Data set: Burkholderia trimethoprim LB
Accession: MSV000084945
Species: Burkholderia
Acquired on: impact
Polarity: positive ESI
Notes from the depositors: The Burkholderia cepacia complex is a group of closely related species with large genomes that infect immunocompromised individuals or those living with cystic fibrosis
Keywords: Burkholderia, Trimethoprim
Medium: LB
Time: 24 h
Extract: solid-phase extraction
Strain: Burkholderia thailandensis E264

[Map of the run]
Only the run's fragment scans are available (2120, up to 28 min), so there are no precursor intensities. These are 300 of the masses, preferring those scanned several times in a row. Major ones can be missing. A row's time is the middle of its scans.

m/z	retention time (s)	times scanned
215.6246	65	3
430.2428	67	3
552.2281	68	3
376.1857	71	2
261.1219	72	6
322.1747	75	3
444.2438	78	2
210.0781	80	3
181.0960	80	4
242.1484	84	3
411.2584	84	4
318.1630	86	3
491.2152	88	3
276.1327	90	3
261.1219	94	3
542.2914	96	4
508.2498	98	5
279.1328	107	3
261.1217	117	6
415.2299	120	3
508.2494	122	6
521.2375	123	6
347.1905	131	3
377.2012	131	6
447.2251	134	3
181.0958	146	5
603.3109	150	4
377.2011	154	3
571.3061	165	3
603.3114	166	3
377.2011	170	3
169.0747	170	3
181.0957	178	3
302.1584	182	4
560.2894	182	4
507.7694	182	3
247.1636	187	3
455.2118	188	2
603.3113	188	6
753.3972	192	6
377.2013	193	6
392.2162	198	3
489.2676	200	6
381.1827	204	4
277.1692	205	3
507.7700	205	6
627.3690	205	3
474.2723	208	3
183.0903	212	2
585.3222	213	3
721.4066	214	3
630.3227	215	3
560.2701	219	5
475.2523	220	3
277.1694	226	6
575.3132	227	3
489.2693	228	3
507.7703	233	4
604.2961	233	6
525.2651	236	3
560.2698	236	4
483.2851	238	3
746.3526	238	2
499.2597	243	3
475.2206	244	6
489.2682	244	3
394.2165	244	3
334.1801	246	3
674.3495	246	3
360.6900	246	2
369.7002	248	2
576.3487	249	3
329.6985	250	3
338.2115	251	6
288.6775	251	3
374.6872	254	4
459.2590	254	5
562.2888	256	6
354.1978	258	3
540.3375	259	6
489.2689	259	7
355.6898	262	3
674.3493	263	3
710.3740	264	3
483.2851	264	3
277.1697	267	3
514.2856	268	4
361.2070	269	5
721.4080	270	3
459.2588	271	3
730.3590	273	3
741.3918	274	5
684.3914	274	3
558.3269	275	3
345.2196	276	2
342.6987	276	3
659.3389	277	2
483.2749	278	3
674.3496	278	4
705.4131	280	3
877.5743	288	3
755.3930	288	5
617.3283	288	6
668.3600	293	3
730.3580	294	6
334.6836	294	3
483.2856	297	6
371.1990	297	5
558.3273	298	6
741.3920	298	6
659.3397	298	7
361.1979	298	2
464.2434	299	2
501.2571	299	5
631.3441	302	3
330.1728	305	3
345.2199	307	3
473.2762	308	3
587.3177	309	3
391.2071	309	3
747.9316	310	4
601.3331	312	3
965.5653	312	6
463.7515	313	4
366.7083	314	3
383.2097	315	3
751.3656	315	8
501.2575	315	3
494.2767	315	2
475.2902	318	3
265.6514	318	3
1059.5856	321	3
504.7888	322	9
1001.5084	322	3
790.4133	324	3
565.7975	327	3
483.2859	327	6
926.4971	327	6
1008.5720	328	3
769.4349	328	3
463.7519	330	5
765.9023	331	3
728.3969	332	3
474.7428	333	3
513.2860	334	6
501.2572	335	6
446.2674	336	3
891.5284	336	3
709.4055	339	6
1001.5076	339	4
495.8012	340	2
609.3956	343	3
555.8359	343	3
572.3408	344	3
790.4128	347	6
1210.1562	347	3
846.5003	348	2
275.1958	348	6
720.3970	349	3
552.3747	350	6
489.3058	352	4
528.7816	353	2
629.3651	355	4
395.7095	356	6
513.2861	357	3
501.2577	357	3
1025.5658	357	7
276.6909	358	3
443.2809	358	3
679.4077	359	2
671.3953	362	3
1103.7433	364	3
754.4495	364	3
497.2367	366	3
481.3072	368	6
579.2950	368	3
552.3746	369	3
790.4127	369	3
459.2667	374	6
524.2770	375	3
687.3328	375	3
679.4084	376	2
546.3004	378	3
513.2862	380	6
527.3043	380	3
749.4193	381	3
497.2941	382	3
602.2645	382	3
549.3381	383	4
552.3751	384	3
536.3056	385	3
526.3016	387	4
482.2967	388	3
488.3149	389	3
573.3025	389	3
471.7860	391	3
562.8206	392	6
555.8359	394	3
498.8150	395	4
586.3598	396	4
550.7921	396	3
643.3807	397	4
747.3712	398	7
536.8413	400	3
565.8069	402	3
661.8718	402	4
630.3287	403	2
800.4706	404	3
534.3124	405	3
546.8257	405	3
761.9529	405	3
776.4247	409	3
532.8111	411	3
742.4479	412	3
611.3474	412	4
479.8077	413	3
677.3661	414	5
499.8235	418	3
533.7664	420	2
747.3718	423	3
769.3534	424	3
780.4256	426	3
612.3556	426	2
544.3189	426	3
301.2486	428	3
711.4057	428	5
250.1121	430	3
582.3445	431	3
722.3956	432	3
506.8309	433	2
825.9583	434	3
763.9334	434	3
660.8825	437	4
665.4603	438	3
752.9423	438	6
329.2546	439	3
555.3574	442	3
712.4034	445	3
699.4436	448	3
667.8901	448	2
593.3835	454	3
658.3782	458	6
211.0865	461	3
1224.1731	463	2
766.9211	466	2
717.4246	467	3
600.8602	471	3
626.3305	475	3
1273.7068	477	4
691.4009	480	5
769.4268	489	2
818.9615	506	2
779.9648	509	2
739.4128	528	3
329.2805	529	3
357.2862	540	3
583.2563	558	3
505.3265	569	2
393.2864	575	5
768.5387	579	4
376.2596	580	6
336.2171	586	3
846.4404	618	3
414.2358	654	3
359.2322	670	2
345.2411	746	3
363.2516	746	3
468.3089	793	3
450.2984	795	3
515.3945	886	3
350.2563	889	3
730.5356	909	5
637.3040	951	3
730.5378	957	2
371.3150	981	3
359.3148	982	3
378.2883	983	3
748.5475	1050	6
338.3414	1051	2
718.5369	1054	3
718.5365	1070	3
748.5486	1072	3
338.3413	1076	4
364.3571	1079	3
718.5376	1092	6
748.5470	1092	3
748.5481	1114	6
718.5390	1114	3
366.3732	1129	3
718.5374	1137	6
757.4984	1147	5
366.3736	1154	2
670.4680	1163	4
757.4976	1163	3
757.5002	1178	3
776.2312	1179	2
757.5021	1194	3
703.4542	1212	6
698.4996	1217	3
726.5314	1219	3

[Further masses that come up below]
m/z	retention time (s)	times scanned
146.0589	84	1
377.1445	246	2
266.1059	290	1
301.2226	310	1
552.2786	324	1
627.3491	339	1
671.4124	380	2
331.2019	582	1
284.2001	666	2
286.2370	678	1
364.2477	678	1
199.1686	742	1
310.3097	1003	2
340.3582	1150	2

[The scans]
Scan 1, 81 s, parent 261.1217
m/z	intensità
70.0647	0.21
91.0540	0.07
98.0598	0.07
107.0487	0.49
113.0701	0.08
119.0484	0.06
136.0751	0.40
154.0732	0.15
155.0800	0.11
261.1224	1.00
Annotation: cyclo(tyrosyl-prolyl), C14H16N2O3, [M+H]+, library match (level 2). SMILES O=C1C(Cc2ccc(O)cc2)N=C(O)C2CCCN12. Belongs to Carboxylic acids and derivatives.
Fragment ions:
- 155.0800 C7H11N2O2+ (piece *C1N=C(O)C2CCCN2C1=O)
- 136.0751 C8H10NO+ tyrosine immonium
- 119.0484 C8H7O+
- 113.0701 C5H9N2O+
- 107.0487 C7H7O+ hydroxybenzyl
- 98.0598 C5H8NO+
- 91.0540 C7H7+ benzyl/tropylium
- 70.0647 C4H8N+ pyrrolinium (proline/pyrrolidine immonium)

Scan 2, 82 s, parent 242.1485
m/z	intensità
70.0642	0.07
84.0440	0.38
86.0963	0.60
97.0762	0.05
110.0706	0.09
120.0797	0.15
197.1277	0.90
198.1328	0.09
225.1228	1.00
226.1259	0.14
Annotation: Tentatively CC(C)CC1NC(=O)C(CCC(N)=O)NC1=O or a related isomer (C11H19N3O3, [M+H]+). Confidence 0.62. Likely class: Carboxylic acids and derivatives.
Fragment ions:
- 225.1228 C11H17N2O3+ (loss of NH3)
- 197.1277 C10H17N2O2+ (loss of CH3NO)
- 110.0706 C5H8N3+
- 97.0762 C5H9N2+
- 86.0963 C5H12N+
- 84.0440 C4H6NO+
- 70.0642 C4H8N+

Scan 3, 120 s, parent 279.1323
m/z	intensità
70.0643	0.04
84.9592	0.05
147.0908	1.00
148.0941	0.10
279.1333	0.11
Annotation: Likely alpha-ribazole, Cc1cc2ncn(C3OC(CO)C(O)C3O)c2cc1C (C14H18N2O4, [M+H]+). Confidence 0.81. Likely class: Nucleoside and nucleotide analogues.
Fragment ions:
- 279.1333 C14H19N2O4+ (precursor)
- 147.0908 C9H11N2+ (piece *n1cnc2cc(C)c(C)cc21)
- 70.0643 C4H8N+
Chance of each structure for C14H18N2O4 [M+H]+:
- alpha-ribazole, Cc1cc2ncn(C3OC(CO)C(O)C3O)c2cc1C 0.81
- other 0.19

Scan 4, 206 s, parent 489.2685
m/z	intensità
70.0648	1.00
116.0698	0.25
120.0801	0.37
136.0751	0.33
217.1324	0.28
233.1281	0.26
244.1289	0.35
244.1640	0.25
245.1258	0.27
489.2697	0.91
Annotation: Tentatively CC(C)CC(N)C(=O)N1CCCC1C(=O)NC(Cc1ccc(O)cc1)C(=O)N1CCCC1C(=O)O or a related isomer (C25H36N4O6, [M+H]+). Confidence 0.51.
Fragment ions:
- 489.2697 C25H37N4O6+ (precursor)
- 244.1640 C11H22N3O3+
- 244.1289 C10H18N3O4+
- 233.1281 C13H17N2O2+
- 217.1324 C13H17N2O+
- 136.0751 C8H10NO+
- 116.0698 C5H10NO2+
- 70.0648 C4H8N+
Chance of each structure for C25H36N4O6 [M+H]+:
- CC(C)CC(N)C(=O)N1CCCC1C(=O)NC(Cc1ccc(O)cc1)C(=O)N1CCCC1C(=O)O 0.37
- CCC(C)C(N)C(=O)N1CCCC1C(=O)NC(Cc1ccc(O)cc1)C(=O)N1CCCC1C(=O)O (in silico) 0.05
- other 0.58

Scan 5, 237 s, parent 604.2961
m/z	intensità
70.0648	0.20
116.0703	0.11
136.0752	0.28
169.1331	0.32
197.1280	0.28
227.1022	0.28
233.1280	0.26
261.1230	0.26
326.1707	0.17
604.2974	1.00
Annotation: Likely beta-casochemotide-1, CC(C)C(NC(=O)C1CCCN1C(=O)C(N)Cc1ccc(O)cc1)C(=O)NC(CCC(=O)O)C(=O)N1CCCC1C(=O)O or a close isomer (C29H41N5O9, [M+H]+). Confidence 0.77. Likely class: Polypeptides.
Fragment ions:
- 604.2974 C29H42N5O9+ (precursor)
- 261.1230 C14H17N2O3+
- 233.1280 C13H17N2O2+
- 227.1022 C10H15N2O4+
- 197.1280 C10H17N2O2+
- 169.1331 C9H17N2O+
- 136.0752 C8H10NO+
- 116.0703 C5H10NO2+
- 70.0648 C4H8N+

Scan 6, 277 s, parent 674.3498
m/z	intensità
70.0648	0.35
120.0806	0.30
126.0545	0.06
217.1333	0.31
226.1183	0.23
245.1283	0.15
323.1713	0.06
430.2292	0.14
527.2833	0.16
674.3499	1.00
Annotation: Likely CC(C)C(NC(=O)C(CO)NC(=O)C(CCC(N)=O)NC(=O)C1CCCN1C(=O)C1CCCN1C(=O)C(N)Cc1ccccc1)C(=O)O or a close isomer (C32H47N7O9, [M+H]+). Confidence 0.77. Likely class: Polypeptides.
Fragment ions:
- 674.3499 C32H48N7O9+ (precursor)
- 245.1283 C14H17N2O2+
- 226.1183 C10H16N3O3+
- 217.1333 C13H17N2O+
- 126.0545 C6H8NO2+
- 70.0648 C4H8N+

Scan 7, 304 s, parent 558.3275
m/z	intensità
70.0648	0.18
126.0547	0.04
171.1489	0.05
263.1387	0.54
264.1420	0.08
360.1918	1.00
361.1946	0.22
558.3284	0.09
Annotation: Likely CC(C)C(N)C(=O)NC(C(=O)N1CCCC1C(=O)N1CCCC1C(=O)NC(Cc1ccccc1)C(=O)O)C(C)C or a close isomer (C29H43N5O6, [M+H]+). Confidence 0.79. Likely class: Polypeptides.
Fragment ions:
- 558.3284 C29H44N5O6+ (precursor)
- 360.1918 C19H26N3O4+
- 263.1387 C14H19N2O3+
- 171.1489 C9H19N2O+
- 126.0547 C6H8NO2+
- 70.0648 C4H8N+

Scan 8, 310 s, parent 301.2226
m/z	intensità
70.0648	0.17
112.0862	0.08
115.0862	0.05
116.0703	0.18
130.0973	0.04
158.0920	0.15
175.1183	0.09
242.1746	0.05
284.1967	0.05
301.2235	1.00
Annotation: Level 3: C14H28N4O3 | [M+H]+ | CCCCCCCC(=O)NC(CCCN=C(N)N)C(=O)O or isomer.
Fragment ions:
- 301.2235 C14H29N4O3+ (precursor)
- 284.1967 C14H26N3O3+ (loss of NH3)
- 242.1746 C13H24NO3+ (loss of CH5N3)
- 175.1183 C6H15N4O2+
- 158.0920 C6H12N3O2+
- 130.0973 C5H12N3O+
- 116.0703 C5H10NO2+
- 115.0862 C5H11N2O+
- 112.0862 C5H10N3+
- 70.0648 C4H8N+

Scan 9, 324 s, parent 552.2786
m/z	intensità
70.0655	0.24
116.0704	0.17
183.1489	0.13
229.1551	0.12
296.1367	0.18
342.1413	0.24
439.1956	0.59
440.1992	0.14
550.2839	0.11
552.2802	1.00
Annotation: Tentatively CCC(C)C(NC(=O)C1CCCN1C(=O)C(Cc1ccccc1)NC(=O)C1CCCN1C(=O)CN)C(=O)O or a related isomer (C27H39N5O6, [M+Na]+). Confidence 0.50.
Fragment ions:
- 552.2802 C27H39N5NaO6+ (precursor)
- 116.0704 C5H10NO2+
- 70.0655 C4H8N+
Chance of each structure for C27H39N5O6 [M+Na]+:
- CC(C)CC(NC(=O)C1CCCN1C(=O)C(Cc1ccccc1)NC(=O)C1CCCN1C(=O)CN)C(=O)O 0.06
- CCC(C)C(NC(=O)C1CCCN1C(=O)C(Cc1ccccc1)NC(=O)C1CCCN1C(=O)CN)C(=O)O 0.06
- CCC(C)C(NC(=O)C1CCCN1C(=O)C(Cc1ccccc1)NC(=O)CNC(=O)C1CCCN1)C(=O)O (in silico) 0.05
- other 0.83

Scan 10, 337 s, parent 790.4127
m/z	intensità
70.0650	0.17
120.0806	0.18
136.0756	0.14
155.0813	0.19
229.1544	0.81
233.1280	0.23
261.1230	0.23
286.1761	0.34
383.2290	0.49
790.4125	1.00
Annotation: Likely CCC(C)C(NC(=O)C1CCCN1C(=O)CNC(=O)C1CCCN1C(=O)C(Cc1ccccc1)NC(=O)C1CCCN1C(=O)C(N)Cc1ccc(O)cc1)C(=O)O or a close isomer (C41H55N7O9, [M+H]+). Confidence 0.73.
Fragment ions:
- 790.4125 C41H56N7O9+ (precursor)
- 261.1230 C14H17N2O3+
- 233.1280 C13H17N2O2+
- 229.1544 C11H21N2O3+
- 155.0813 C7H11N2O2+
- 136.0756 C8H10NO+
- 70.0650 C4H8N+

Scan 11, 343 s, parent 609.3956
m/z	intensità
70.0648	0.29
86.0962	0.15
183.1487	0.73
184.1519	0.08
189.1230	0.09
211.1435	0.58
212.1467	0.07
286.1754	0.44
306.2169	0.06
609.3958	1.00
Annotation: Tentatively CCC(C)C(N)C(=O)NC(CC(C)C)C(=O)N1CCCC1C(=O)NC(C(=O)N1CCCC1C(=O)NC(C)C(=O)O)C(C)C or a related isomer (C30H52N6O7, [M+H]+). Confidence 0.50. Likely class: Polypeptides.
Fragment ions:
- 609.3958 C30H53N6O7+ (precursor)
- 306.2169 C17H28N3O2+
- 286.1754 C13H24N3O4+
- 189.1230 C8H17N2O3+
- 86.0962 C5H12N+
- 70.0648 C4H8N+

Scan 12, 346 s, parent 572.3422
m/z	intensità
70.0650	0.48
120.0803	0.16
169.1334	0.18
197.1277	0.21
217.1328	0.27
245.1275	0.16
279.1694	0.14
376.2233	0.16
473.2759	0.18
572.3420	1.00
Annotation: Tentatively CC(C)CC(NC(=O)C(Cc1ccccc1)NC(=O)C1CCCN1C(=O)C1CCCN1C(=O)C(N)C(C)C)C(=O)O or a related isomer (C30H45N5O6, [M+H]+). Confidence 0.61. Likely class: Polypeptides.
Fragment ions:
- 572.3420 C30H46N5O6+ (precursor)
- 473.2759 C25H37N4O5+ (loss of C5H9NO)
- 279.1694 C15H23N2O3+
- 245.1275 C14H17N2O2+
- 217.1328 C13H17N2O+
- 197.1277 C10H17N2O2+
- 169.1334 C9H17N2O+
- 70.0650 C4H8N+

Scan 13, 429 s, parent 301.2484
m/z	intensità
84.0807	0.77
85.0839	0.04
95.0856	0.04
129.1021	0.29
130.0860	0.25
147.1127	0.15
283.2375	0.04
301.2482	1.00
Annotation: Tentatively Lys-C10:0, CCCCCCCCCC(=O)NC(CCCCN)C(=O)O (C16H32N2O3, [M+H]+). Confidence 0.66. Likely class: Carboxylic acids and derivatives.
Fragment ions:
- 301.2482 C16H33N2O3+ (precursor)
- 283.2375 C16H31N2O2+ (loss of H2O)
- 147.1127 C6H15N2O2+
- 130.0860 C6H12NO2+
- 129.1021 C6H13N2O+
- 95.0856 C7H11+
- 84.0807 C5H10N+
Chance of each structure for C16H32N2O3 [M+H]+:
- Lys-C10:0, CCCCCCCCCC(=O)NC(CCCCN)C(=O)O 0.66
- other 0.34

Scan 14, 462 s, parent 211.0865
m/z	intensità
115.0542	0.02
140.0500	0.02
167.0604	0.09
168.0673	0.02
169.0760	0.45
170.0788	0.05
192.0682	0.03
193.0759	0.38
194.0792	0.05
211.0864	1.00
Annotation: [M+H]+ of 1-acetyl beta carboline (C13H10N2O); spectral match. CC(=O)c1nccc2c1[nH]c1ccccc12. (Alkaloids and derivatives / Harmala alkaloids).
Fragment ions:
- 211.0864 C13H11N2O+ (precursor)
- 193.0759 C13H9N2+ (loss of H2O)
- 169.0760 C11H9N2+ (loss of C2H2O)
- 167.0604 C11H7N2+ (loss of C2H4O)

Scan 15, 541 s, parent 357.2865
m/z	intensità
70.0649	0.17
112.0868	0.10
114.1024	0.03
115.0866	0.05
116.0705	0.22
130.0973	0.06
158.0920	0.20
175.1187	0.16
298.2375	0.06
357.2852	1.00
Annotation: Neutral formula C18H36N4O3 ([M+H]+); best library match Arg-C12:0, SMILES CCCCCCCCCCCC(=O)NC(CCCN=C(N)N)C(=O)O. Chain, branch and double-bond positions are not determined. (Carboxylic acids and derivatives).
Fragment ions:
- 357.2852 C18H37N4O3+ (precursor)
- 298.2375 C17H32NO3+ (loss of CH5N3)
- 175.1187 C6H15N4O2+
- 158.0920 C6H12N3O2+
- 130.0973 C5H12N3O+
- 116.0705 C5H10NO2+
- 115.0866 C5H11N2O+
- 114.1024 C5H12N3+
- 112.0868 C5H10N3+
- 70.0649 C4H8N+

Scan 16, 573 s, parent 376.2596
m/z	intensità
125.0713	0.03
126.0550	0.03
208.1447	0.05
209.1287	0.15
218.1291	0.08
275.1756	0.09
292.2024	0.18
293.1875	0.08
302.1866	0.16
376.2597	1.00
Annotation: Likely CC(C)(C)C(=O)Nc1cc(NC(=O)C(C)(C)C)cc(NC(=O)C(C)(C)C)c1 (C21H33N3O3, [M+H]+). Confidence 0.71. Likely class: Benzene and substituted derivatives.
Fragment ions:
- 376.2597 C21H34N3O3+ (precursor)
- 302.1866 C17H24N3O2+ (loss of C4H10O)
- 275.1756 C16H23N2O2+ (piece *c1cc(NC(=O)C(C)(C)C)cc(NC(=O)C(C)(C)C)c1)
- 218.1291 C12H16N3O+
- 209.1287 C11H17N2O2+
- 208.1447 C11H18N3O+
- 126.0550 C6H8NO2+
- 125.0713 C6H9N2O+
Chance of each structure for C21H33N3O3 [M+H]+:
- CC(C)(C)C(=O)Nc1cc(NC(=O)C(C)(C)C)cc(NC(=O)C(C)(C)C)c1 0.71
- other 0.29

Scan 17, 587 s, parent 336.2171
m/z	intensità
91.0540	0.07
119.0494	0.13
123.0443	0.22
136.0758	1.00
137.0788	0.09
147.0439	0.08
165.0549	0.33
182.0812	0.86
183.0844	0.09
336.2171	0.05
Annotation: C19H29NO4, seen as [M+H]+. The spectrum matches C10:0 N-Acyl Tyrosine, CCCCCCCCCC(=O)NC(Cc1ccc(O)cc1)C(=O)O (MSI level 2). Belongs to Organic acids and derivatives / Carboxylic acids and derivatives.
Fragment ions:
- 336.2171 C19H30NO4+ (precursor)
- 182.0812 C9H12NO3+ (piece *NC(Cc1ccc(O)cc1)C(=O)O)
- 165.0549 C9H9O3+ (piece *C(Cc1ccc(O)cc1)C(=O)O)
- 147.0439 C9H7O2+
- 136.0758 C8H10NO+ tyrosine immonium
- 123.0443 C7H7O2+
- 119.0494 C8H7O+
- 91.0540 C7H7+ benzyl/tropylium

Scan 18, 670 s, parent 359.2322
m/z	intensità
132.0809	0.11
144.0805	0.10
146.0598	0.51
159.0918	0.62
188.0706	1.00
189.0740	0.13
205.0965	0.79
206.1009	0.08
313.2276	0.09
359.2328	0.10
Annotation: Level 2: C10:0 N-Acyl Tryptophan | C21H30N2O3 | [M+H]+ | CCCCCCCCCC(=O)NC(Cc1c[nH]c2ccccc12)C(=O)O.
Fragment ions:
- 359.2328 C21H31N2O3+ (precursor)
- 313.2276 C20H29N2O+ (loss of CH2O2)
- 205.0965 C11H13N2O2+ (piece *NC(Cc1c[nH]c2ccccc12)C(=O)O)
- 188.0706 C11H10NO2+ (piece *C(Cc1c[nH]c2ccccc12)C(=O)O)
- 159.0918 C10H11N2+ tryptophan immonium
- 146.0598 C9H8NO+
- 144.0805 C10H10N+
- 132.0809 C9H10N+ (piece *Cc1c[nH]c2ccccc12)

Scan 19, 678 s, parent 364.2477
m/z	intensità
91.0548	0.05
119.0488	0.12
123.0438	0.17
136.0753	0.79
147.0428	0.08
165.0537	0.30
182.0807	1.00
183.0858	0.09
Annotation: N-Dodecanoyl-L-Tyrosine, C21H33NO4, [M+H]+, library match (level 2). SMILES CCCCCCCCCCCC(=O)NC(Cc1ccc(O)cc1)C(=O)O Chain isomers are possible. Compound class: Carboxylic acids and derivatives.
Fragment ions:
- 182.0807 C9H12NO3+
- 165.0537 C9H9O3+
- 147.0428 C9H7O2+
- 136.0753 C8H10NO+
- 123.0438 C7H7O2+
- 119.0488 C8H7O+
- 91.0548 C7H7+

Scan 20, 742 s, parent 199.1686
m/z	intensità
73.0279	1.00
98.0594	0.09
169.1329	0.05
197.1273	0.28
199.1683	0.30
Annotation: Probably FA 12:1, C12H22O2, as [M+H]+. Confidence 0.84.
Fragment ions:
- 199.1683 C12H23O2+ (precursor)
- 73.0279 C3H5O2+

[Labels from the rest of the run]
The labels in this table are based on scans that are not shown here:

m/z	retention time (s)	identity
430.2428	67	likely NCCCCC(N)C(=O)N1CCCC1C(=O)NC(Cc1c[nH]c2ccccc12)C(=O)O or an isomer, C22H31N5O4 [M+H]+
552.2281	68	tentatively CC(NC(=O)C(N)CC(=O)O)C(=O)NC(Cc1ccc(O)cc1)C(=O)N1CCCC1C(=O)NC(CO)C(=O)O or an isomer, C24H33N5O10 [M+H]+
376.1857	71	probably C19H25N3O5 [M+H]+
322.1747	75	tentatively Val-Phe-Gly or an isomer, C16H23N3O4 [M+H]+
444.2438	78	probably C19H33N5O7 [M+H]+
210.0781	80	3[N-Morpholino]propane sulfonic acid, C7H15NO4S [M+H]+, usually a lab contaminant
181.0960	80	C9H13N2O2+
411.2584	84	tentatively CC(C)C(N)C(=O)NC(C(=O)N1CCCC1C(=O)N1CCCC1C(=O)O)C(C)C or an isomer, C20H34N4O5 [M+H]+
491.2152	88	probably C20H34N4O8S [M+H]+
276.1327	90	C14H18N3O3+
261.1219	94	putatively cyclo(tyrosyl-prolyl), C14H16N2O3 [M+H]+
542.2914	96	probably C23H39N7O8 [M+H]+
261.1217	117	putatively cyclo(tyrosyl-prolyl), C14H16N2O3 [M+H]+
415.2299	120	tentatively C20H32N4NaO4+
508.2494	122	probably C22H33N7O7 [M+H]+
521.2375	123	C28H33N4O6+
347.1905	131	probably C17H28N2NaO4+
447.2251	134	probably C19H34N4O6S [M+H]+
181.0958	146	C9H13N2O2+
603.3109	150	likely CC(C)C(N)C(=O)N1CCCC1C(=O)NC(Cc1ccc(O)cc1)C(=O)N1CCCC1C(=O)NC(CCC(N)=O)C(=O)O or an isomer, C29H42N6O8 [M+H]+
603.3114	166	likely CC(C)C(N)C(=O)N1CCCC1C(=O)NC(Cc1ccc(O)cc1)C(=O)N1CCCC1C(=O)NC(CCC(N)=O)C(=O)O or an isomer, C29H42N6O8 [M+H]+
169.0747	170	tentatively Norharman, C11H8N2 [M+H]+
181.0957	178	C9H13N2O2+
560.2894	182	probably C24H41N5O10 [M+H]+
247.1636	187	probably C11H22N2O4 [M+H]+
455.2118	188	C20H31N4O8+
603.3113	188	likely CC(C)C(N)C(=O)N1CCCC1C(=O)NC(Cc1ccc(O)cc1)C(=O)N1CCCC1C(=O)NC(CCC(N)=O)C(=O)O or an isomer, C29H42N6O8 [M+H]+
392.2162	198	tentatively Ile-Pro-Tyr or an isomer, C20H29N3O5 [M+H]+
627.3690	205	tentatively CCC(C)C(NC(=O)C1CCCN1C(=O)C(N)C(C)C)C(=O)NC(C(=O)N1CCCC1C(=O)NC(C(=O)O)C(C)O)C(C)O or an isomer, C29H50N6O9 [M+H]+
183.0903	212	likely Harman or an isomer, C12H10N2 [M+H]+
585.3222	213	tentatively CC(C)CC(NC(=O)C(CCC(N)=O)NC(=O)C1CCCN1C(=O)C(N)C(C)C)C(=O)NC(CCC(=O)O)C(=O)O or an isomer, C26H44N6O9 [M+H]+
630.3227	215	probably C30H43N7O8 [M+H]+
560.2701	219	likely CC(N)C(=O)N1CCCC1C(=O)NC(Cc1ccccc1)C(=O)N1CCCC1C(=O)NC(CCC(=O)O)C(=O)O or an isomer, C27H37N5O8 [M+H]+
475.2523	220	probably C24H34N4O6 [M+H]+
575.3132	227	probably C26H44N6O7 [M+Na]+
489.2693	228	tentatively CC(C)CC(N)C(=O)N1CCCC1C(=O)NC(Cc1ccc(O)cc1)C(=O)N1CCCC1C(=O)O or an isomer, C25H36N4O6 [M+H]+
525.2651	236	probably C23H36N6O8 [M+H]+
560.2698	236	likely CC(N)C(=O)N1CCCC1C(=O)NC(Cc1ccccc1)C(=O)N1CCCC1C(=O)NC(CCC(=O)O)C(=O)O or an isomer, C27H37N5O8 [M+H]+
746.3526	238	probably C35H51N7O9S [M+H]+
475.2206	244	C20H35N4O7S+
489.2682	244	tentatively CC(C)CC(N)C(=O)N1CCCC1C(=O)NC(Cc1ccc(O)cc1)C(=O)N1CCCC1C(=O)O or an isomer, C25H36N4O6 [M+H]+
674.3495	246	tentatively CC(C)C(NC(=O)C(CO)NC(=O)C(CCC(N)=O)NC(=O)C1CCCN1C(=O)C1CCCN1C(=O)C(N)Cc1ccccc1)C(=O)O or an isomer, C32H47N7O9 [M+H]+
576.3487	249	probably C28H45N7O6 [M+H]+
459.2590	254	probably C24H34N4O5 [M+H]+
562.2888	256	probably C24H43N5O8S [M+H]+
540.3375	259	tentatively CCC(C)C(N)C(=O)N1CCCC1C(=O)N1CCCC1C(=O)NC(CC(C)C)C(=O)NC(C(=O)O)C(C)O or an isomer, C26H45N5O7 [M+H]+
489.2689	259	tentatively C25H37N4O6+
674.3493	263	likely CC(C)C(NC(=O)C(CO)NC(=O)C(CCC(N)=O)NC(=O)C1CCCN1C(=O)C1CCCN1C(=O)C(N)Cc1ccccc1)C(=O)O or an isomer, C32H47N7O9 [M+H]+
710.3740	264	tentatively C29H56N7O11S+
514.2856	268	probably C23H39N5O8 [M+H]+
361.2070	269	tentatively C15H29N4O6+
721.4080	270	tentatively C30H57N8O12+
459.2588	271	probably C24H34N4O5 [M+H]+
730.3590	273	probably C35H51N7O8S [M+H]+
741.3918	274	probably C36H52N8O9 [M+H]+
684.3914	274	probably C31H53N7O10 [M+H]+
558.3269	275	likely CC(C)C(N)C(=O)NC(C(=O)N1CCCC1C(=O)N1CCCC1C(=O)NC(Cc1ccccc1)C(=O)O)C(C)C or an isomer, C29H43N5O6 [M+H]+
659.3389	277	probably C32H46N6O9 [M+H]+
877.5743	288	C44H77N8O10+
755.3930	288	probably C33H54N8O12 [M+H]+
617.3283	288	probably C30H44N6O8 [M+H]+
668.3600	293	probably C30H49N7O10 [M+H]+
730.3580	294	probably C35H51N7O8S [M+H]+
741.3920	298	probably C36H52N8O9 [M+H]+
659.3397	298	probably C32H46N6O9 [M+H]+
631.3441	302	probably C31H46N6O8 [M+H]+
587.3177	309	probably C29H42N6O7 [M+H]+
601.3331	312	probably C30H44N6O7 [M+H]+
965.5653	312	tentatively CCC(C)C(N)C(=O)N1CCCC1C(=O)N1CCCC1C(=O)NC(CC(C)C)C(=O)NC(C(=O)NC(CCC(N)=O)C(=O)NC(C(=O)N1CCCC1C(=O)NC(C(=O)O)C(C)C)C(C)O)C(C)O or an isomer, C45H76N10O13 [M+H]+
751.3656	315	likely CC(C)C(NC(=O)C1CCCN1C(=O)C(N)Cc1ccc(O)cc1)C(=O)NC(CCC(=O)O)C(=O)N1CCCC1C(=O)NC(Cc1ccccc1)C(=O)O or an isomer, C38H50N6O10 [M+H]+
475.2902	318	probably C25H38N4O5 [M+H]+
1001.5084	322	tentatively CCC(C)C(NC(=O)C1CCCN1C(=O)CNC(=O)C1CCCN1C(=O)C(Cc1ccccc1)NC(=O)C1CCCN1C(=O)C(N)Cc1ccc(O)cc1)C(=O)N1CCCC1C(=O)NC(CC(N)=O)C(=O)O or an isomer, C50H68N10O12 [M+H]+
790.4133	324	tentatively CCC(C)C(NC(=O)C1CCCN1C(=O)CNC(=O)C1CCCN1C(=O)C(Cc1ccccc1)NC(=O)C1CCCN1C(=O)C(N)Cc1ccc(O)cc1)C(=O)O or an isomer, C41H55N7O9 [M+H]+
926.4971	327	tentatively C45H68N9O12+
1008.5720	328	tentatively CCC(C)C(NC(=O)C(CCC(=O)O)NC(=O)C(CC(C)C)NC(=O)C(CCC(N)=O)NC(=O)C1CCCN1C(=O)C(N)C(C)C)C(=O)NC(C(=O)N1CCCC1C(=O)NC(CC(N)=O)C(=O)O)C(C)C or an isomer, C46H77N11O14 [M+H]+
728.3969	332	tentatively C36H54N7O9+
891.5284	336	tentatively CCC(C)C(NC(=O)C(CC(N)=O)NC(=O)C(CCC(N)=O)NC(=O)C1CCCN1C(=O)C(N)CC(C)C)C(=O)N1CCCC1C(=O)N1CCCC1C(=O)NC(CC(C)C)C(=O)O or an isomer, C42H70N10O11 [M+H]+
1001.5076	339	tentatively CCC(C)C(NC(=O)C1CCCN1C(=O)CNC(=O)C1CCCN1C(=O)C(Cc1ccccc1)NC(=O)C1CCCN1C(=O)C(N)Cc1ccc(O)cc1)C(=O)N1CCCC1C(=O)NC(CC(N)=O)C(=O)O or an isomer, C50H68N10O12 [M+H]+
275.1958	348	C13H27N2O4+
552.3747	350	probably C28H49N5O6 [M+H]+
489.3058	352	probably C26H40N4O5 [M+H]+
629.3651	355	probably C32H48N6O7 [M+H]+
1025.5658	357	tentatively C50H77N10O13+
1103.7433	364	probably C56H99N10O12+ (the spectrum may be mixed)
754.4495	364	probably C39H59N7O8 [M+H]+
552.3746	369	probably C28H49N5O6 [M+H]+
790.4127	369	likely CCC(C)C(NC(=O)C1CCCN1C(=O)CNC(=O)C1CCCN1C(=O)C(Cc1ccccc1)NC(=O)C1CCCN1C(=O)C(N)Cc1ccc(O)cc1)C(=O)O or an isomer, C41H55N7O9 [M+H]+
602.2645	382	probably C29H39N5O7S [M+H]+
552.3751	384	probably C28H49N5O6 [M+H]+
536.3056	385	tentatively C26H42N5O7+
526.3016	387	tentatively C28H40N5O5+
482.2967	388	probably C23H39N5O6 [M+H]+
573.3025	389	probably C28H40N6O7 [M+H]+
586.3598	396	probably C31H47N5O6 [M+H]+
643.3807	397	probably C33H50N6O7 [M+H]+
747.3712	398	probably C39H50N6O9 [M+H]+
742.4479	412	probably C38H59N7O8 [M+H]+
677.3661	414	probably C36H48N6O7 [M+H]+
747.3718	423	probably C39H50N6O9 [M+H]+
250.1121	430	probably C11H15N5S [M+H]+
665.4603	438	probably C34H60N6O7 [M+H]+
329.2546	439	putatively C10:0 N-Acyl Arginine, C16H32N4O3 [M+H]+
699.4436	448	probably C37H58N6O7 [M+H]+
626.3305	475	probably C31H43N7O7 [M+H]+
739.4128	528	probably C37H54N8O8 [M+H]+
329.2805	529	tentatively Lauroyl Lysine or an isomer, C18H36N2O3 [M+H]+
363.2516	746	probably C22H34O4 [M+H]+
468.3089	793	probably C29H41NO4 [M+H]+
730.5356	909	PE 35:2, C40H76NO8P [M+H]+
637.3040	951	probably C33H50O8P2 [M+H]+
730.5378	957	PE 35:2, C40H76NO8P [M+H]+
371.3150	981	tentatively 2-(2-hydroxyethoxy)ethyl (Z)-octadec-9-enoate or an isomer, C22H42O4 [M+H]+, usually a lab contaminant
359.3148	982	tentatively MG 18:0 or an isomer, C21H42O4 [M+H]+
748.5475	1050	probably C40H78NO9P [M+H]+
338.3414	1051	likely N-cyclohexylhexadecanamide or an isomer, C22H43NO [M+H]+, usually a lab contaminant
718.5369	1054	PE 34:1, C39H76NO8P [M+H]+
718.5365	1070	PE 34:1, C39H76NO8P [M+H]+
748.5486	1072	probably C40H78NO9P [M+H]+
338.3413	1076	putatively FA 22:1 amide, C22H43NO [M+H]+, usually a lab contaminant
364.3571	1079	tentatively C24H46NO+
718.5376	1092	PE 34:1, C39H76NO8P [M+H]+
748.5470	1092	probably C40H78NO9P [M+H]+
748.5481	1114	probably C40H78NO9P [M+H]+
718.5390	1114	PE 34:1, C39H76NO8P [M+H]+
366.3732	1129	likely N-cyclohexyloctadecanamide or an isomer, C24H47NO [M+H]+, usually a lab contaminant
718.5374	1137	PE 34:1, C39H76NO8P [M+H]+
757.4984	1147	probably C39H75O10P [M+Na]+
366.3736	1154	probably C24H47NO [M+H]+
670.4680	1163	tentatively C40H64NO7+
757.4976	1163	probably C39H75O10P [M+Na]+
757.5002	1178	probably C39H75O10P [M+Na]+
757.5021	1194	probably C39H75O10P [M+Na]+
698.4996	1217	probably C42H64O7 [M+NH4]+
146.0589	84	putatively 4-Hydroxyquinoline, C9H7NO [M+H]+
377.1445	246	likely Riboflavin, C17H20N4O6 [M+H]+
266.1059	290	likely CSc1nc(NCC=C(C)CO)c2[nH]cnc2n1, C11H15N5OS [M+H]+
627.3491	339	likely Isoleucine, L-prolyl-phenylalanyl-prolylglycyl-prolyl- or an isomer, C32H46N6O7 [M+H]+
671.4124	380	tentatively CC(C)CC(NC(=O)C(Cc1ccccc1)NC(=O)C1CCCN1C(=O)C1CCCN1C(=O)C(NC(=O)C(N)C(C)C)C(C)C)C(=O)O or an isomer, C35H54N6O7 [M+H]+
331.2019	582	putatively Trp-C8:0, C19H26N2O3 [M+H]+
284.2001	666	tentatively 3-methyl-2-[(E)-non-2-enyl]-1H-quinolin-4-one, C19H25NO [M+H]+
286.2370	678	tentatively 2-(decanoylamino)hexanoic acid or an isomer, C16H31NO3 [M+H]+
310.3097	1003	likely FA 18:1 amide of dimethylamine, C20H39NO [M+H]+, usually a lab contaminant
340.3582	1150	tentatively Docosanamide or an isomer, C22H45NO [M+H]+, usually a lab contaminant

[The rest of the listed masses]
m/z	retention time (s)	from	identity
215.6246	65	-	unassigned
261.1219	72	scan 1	putatively cyclo(tyrosyl-prolyl), C14H16N2O3 [M+H]+
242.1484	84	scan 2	tentatively CC(C)CC1NC(=O)C(CCC(N)=O)NC1=O or an isomer, C11H19N3O3 [M+H]+
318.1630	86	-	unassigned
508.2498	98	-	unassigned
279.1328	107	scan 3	likely alpha-ribazole, C14H18N2O4 [M+H]+
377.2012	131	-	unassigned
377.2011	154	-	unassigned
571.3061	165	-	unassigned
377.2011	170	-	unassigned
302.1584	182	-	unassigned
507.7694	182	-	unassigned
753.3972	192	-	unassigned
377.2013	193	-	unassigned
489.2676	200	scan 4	tentatively CC(C)CC(N)C(=O)N1CCCC1C(=O)NC(Cc1ccc(O)cc1)C(=O)N1CCCC1C(=O)O or an isomer, C25H36N4O6 [M+H]+
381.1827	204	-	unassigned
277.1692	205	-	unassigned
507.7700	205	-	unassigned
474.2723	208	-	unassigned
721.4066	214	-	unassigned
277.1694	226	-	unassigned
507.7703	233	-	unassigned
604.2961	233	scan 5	likely beta-casochemotide-1 or an isomer, C29H41N5O9 [M+H]+
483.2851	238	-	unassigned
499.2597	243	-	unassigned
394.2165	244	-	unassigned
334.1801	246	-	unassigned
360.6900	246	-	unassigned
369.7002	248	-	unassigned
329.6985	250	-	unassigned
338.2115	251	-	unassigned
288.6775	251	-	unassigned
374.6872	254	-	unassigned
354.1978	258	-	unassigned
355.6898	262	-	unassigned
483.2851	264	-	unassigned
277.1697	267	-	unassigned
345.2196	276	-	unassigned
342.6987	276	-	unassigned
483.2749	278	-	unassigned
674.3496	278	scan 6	likely CC(C)C(NC(=O)C(CO)NC(=O)C(CCC(N)=O)NC(=O)C1CCCN1C(=O)C1CCCN1C(=O)C(N)Cc1ccccc1)C(=O)O or an isomer, C32H47N7O9 [M+H]+
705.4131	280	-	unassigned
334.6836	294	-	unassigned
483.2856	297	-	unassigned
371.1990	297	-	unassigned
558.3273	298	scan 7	likely CC(C)C(N)C(=O)NC(C(=O)N1CCCC1C(=O)N1CCCC1C(=O)NC(Cc1ccccc1)C(=O)O)C(C)C or an isomer, C29H43N5O6 [M+H]+
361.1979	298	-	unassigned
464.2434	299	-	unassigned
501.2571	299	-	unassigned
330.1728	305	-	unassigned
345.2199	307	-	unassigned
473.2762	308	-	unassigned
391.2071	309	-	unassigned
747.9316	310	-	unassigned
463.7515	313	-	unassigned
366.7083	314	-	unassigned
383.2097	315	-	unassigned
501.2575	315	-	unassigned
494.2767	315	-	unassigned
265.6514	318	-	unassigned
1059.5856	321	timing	probably [2M+H]+ of the molecule that gives 552.2786 (C27H39N5O6)
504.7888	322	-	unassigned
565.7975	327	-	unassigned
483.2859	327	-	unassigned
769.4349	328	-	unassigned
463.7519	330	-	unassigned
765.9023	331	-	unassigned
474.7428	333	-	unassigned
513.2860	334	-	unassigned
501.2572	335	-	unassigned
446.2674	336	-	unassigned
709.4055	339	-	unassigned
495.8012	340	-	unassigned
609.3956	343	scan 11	tentatively CCC(C)C(N)C(=O)NC(CC(C)C)C(=O)N1CCCC1C(=O)NC(C(=O)N1CCCC1C(=O)NC(C)C(=O)O)C(C)C or an isomer, C30H52N6O7 [M+H]+
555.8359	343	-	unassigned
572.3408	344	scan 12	tentatively CC(C)CC(NC(=O)C(Cc1ccccc1)NC(=O)C1CCCN1C(=O)C1CCCN1C(=O)C(N)C(C)C)C(=O)O or an isomer, C30H45N5O6 [M+H]+
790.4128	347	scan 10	likely CCC(C)C(NC(=O)C1CCCN1C(=O)CNC(=O)C1CCCN1C(=O)C(Cc1ccccc1)NC(=O)C1CCCN1C(=O)C(N)Cc1ccc(O)cc1)C(=O)O or an isomer, C41H55N7O9 [M+H]+
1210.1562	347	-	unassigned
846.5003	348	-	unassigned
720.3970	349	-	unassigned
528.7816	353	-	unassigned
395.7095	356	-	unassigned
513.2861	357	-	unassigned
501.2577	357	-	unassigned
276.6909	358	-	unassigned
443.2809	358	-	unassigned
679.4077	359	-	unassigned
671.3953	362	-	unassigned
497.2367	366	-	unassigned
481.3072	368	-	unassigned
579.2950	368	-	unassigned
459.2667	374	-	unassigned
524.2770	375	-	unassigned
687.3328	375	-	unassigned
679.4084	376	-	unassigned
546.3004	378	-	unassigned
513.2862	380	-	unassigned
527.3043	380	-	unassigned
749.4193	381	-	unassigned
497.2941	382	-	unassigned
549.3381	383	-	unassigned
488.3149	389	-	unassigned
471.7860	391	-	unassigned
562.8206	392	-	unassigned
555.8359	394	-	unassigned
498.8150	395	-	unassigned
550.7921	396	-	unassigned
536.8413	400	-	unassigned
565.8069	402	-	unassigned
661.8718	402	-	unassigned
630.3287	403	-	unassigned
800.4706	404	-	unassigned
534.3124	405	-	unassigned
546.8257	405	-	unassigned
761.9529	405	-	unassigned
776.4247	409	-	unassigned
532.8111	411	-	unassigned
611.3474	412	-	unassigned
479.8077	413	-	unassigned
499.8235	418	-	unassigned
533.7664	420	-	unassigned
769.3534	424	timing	probably [M+Na]+ of the molecule that gives 747.3718 (C39H50N6O9)
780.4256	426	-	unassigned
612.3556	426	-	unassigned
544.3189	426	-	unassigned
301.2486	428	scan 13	tentatively Lys-C10:0, C16H32N2O3 [M+H]+
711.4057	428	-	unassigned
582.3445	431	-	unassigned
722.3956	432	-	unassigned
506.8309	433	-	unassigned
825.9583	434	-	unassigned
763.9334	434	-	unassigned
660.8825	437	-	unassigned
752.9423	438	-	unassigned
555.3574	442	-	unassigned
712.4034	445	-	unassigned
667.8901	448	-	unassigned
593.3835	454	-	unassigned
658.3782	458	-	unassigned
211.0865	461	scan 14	putatively 1-acetyl beta carboline, C13H10N2O [M+H]+
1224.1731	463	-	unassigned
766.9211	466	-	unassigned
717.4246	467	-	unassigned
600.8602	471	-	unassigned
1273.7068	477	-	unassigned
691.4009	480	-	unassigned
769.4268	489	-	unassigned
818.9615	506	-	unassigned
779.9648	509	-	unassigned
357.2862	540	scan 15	putatively Arg-C12:0 or an isomer, C18H36N4O3 [M+H]+
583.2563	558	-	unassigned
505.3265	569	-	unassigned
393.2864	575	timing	probably [M+NH4]+ of the molecule that gives 376.2596 (C21H33N3O3), usually a lab contaminant
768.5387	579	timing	probably [2M+NH4]+ of the molecule that gives 376.2596 (C21H33N3O3), usually a lab contaminant
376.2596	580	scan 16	likely CC(C)(C)C(=O)Nc1cc(NC(=O)C(C)(C)C)cc(NC(=O)C(C)(C)C)c1, C21H33N3O3 [M+H]+, usually a lab contaminant
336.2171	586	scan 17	putatively C10:0 N-Acyl Tyrosine, C19H29NO4 [M+H]+
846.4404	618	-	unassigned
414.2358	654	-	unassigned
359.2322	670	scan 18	putatively C10:0 N-Acyl Tryptophan, C21H30N2O3 [M+H]+
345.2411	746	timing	probably [M+H-H2O]+ of the molecule that gives 363.2516 (C22H34O4)
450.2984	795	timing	probably [M+H-H2O]+ of the molecule that gives 468.3089 (C29H41NO4)
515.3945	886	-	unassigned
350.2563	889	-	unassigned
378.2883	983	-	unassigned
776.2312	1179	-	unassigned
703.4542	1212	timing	probably [M+Na]+ of the molecule that gives 698.4996 (C42H64O7)
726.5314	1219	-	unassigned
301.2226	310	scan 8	tentatively CCCCCCCC(=O)NC(CCCN=C(N)N)C(=O)O or an isomer, C14H28N4O3 [M+H]+
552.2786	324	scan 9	tentatively CCC(C)C(NC(=O)C1CCCN1C(=O)C(Cc1ccccc1)NC(=O)C1CCCN1C(=O)CN)C(=O)O or an isomer, C27H39N5O6 [M+Na]+
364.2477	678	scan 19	putatively N-Dodecanoyl-L-Tyrosine or an isomer, C21H33NO4 [M+H]+
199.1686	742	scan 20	likely FA 12:1, C12H22O2 [M+H]+

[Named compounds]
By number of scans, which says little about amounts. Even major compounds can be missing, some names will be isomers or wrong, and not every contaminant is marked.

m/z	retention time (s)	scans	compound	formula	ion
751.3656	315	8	likely CC(C)C(NC(=O)C1CCCN1C(=O)C(N)Cc1ccc(O)cc1)C(=O)NC(CCC(=O)O)C(=O)N1CCCC1C(=O)NC(Cc1ccccc1)C(=O)O or an isomer	C38H50N6O10	[M+H]+
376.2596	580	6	likely CC(C)(C)C(=O)Nc1cc(NC(=O)C(C)(C)C)cc(NC(=O)C(C)(C)C)c1, usually a lab contaminant	C21H33N3O3	[M+H]+
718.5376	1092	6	PE 34:1	C39H76NO8P	[M+H]+
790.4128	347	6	likely CCC(C)C(NC(=O)C1CCCN1C(=O)CNC(=O)C1CCCN1C(=O)C(Cc1ccccc1)NC(=O)C1CCCN1C(=O)C(N)Cc1ccc(O)cc1)C(=O)O or an isomer	C41H55N7O9	[M+H]+
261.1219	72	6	putatively cyclo(tyrosyl-prolyl)	C14H16N2O3	[M+H]+
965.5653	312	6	tentatively CCC(C)C(N)C(=O)N1CCCC1C(=O)N1CCCC1C(=O)NC(CC(C)C)C(=O)NC(C(=O)NC(CCC(N)=O)C(=O)NC(C(=O)N1CCCC1C(=O)NC(C(=O)O)C(C)C)C(C)O)C(C)O or an isomer	C45H76N10O13	[M+H]+
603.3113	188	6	likely CC(C)C(N)C(=O)N1CCCC1C(=O)NC(Cc1ccc(O)cc1)C(=O)N1CCCC1C(=O)NC(CCC(N)=O)C(=O)O or an isomer	C29H42N6O8	[M+H]+
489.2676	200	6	tentatively CC(C)CC(N)C(=O)N1CCCC1C(=O)NC(Cc1ccc(O)cc1)C(=O)N1CCCC1C(=O)O or an isomer	C25H36N4O6	[M+H]+
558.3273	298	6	likely CC(C)C(N)C(=O)NC(C(=O)N1CCCC1C(=O)N1CCCC1C(=O)NC(Cc1ccccc1)C(=O)O)C(C)C or an isomer	C29H43N5O6	[M+H]+
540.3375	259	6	tentatively CCC(C)C(N)C(=O)N1CCCC1C(=O)N1CCCC1C(=O)NC(CC(C)C)C(=O)NC(C(=O)O)C(C)O or an isomer	C26H45N5O7	[M+H]+
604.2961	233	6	likely beta-casochemotide-1 or an isomer	C29H41N5O9	[M+H]+
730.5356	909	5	PE 35:2	C40H76NO8P	[M+H]+
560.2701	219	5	likely CC(N)C(=O)N1CCCC1C(=O)NC(Cc1ccccc1)C(=O)N1CCCC1C(=O)NC(CCC(=O)O)C(=O)O or an isomer	C27H37N5O8	[M+H]+
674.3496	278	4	likely CC(C)C(NC(=O)C(CO)NC(=O)C(CCC(N)=O)NC(=O)C1CCCN1C(=O)C1CCCN1C(=O)C(N)Cc1ccccc1)C(=O)O or an isomer	C32H47N7O9	[M+H]+
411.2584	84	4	tentatively CC(C)C(N)C(=O)NC(C(=O)N1CCCC1C(=O)N1CCCC1C(=O)O)C(C)C or an isomer	C20H34N4O5	[M+H]+
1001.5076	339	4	tentatively CCC(C)C(NC(=O)C1CCCN1C(=O)CNC(=O)C1CCCN1C(=O)C(Cc1ccccc1)NC(=O)C1CCCN1C(=O)C(N)Cc1ccc(O)cc1)C(=O)N1CCCC1C(=O)NC(CC(N)=O)C(=O)O or an isomer	C50H68N10O12	[M+H]+
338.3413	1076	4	putatively FA 22:1 amide, usually a lab contaminant	C22H43NO	[M+H]+
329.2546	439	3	putatively C10:0 N-Acyl Arginine	C16H32N4O3	[M+H]+
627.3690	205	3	tentatively CCC(C)C(NC(=O)C1CCCN1C(=O)C(N)C(C)C)C(=O)NC(C(=O)N1CCCC1C(=O)NC(C(=O)O)C(C)O)C(C)O or an isomer	C29H50N6O9	[M+H]+
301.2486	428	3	tentatively Lys-C10:0	C16H32N2O3	[M+H]+
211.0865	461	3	putatively 1-acetyl beta carboline	C13H10N2O	[M+H]+
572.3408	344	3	tentatively CC(C)CC(NC(=O)C(Cc1ccccc1)NC(=O)C1CCCN1C(=O)C1CCCN1C(=O)C(N)C(C)C)C(=O)O or an isomer	C30H45N5O6	[M+H]+
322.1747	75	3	tentatively Val-Phe-Gly or an isomer	C16H23N3O4	[M+H]+
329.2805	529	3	tentatively Lauroyl Lysine or an isomer	C18H36N2O3	[M+H]+
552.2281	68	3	tentatively CC(NC(=O)C(N)CC(=O)O)C(=O)NC(Cc1ccc(O)cc1)C(=O)N1CCCC1C(=O)NC(CO)C(=O)O or an isomer	C24H33N5O10	[M+H]+
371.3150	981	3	tentatively 2-(2-hydroxyethoxy)ethyl (Z)-octadec-9-enoate or an isomer, usually a lab contaminant	C22H42O4	[M+H]+
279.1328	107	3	likely alpha-ribazole	C14H18N2O4	[M+H]+
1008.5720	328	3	tentatively CCC(C)C(NC(=O)C(CCC(=O)O)NC(=O)C(CC(C)C)NC(=O)C(CCC(N)=O)NC(=O)C1CCCN1C(=O)C(N)C(C)C)C(=O)NC(C(=O)N1CCCC1C(=O)NC(CC(N)=O)C(=O)O)C(C)C or an isomer	C46H77N11O14	[M+H]+
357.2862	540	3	putatively Arg-C12:0 or an isomer	C18H36N4O3	[M+H]+
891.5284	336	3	tentatively CCC(C)C(NC(=O)C(CC(N)=O)NC(=O)C(CCC(N)=O)NC(=O)C1CCCN1C(=O)C(N)CC(C)C)C(=O)N1CCCC1C(=O)N1CCCC1C(=O)NC(CC(C)C)C(=O)O or an isomer	C42H70N10O11	[M+H]+
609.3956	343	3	tentatively CCC(C)C(N)C(=O)NC(CC(C)C)C(=O)N1CCCC1C(=O)NC(C(=O)N1CCCC1C(=O)NC(C)C(=O)O)C(C)C or an isomer	C30H52N6O7	[M+H]+
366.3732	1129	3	likely N-cyclohexyloctadecanamide or an isomer, usually a lab contaminant	C24H47NO	[M+H]+
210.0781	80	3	3[N-Morpholino]propane sulfonic acid, usually a lab contaminant	C7H15NO4S	[M+H]+
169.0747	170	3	tentatively Norharman	C11H8N2	[M+H]+
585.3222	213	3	tentatively CC(C)CC(NC(=O)C(CCC(N)=O)NC(=O)C1CCCN1C(=O)C(N)C(C)C)C(=O)NC(CCC(=O)O)C(=O)O or an isomer	C26H44N6O9	[M+H]+
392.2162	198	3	tentatively Ile-Pro-Tyr or an isomer	C20H29N3O5	[M+H]+
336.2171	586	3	putatively C10:0 N-Acyl Tyrosine	C19H29NO4	[M+H]+
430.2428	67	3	likely NCCCCC(N)C(=O)N1CCCC1C(=O)NC(Cc1c[nH]c2ccccc12)C(=O)O or an isomer	C22H31N5O4	[M+H]+
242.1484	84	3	tentatively CC(C)CC1NC(=O)C(CCC(N)=O)NC1=O or an isomer	C11H19N3O3	[M+H]+
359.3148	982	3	tentatively MG 18:0 or an isomer	C21H42O4	[M+H]+
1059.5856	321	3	tentatively CCC(C)C(NC(=O)C1CCCN1C(=O)C(Cc1ccccc1)NC(=O)C1CCCN1C(=O)CN)C(=O)O or an isomer	C27H39N5O6	probably [2M+H]+
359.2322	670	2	putatively C10:0 N-Acyl Tryptophan	C21H30N2O3	[M+H]+
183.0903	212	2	likely Harman or an isomer	C12H10N2	[M+H]+
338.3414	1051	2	likely N-cyclohexylhexadecanamide or an isomer, usually a lab contaminant	C22H43NO	[M+H]+
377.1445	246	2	likely Riboflavin	C17H20N4O6	[M+H]+
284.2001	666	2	tentatively 3-methyl-2-[(E)-non-2-enyl]-1H-quinolin-4-one	C19H25NO	[M+H]+
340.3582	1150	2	tentatively Docosanamide or an isomer, usually a lab contaminant	C22H45NO	[M+H]+
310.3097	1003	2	likely FA 18:1 amide of dimethylamine, usually a lab contaminant	C20H39NO	[M+H]+
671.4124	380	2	tentatively CC(C)CC(NC(=O)C(Cc1ccccc1)NC(=O)C1CCCN1C(=O)C1CCCN1C(=O)C(NC(=O)C(N)C(C)C)C(C)C)C(=O)O or an isomer	C35H54N6O7	[M+H]+
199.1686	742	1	likely FA 12:1	C12H22O2	[M+H]+
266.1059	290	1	likely CSc1nc(NCC=C(C)CO)c2[nH]cnc2n1	C11H15N5OS	[M+H]+
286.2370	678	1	tentatively 2-(decanoylamino)hexanoic acid or an isomer	C16H31NO3	[M+H]+
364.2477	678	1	putatively N-Dodecanoyl-L-Tyrosine or an isomer	C21H33NO4	[M+H]+
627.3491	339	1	likely Isoleucine, L-prolyl-phenylalanyl-prolylglycyl-prolyl- or an isomer	C32H46N6O7	[M+H]+
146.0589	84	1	putatively 4-Hydroxyquinoline	C9H7NO	[M+H]+
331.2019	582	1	putatively Trp-C8:0	C19H26N2O3	[M+H]+
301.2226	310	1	tentatively CCCCCCCC(=O)NC(CCCN=C(N)N)C(=O)O or an isomer	C14H28N4O3	[M+H]+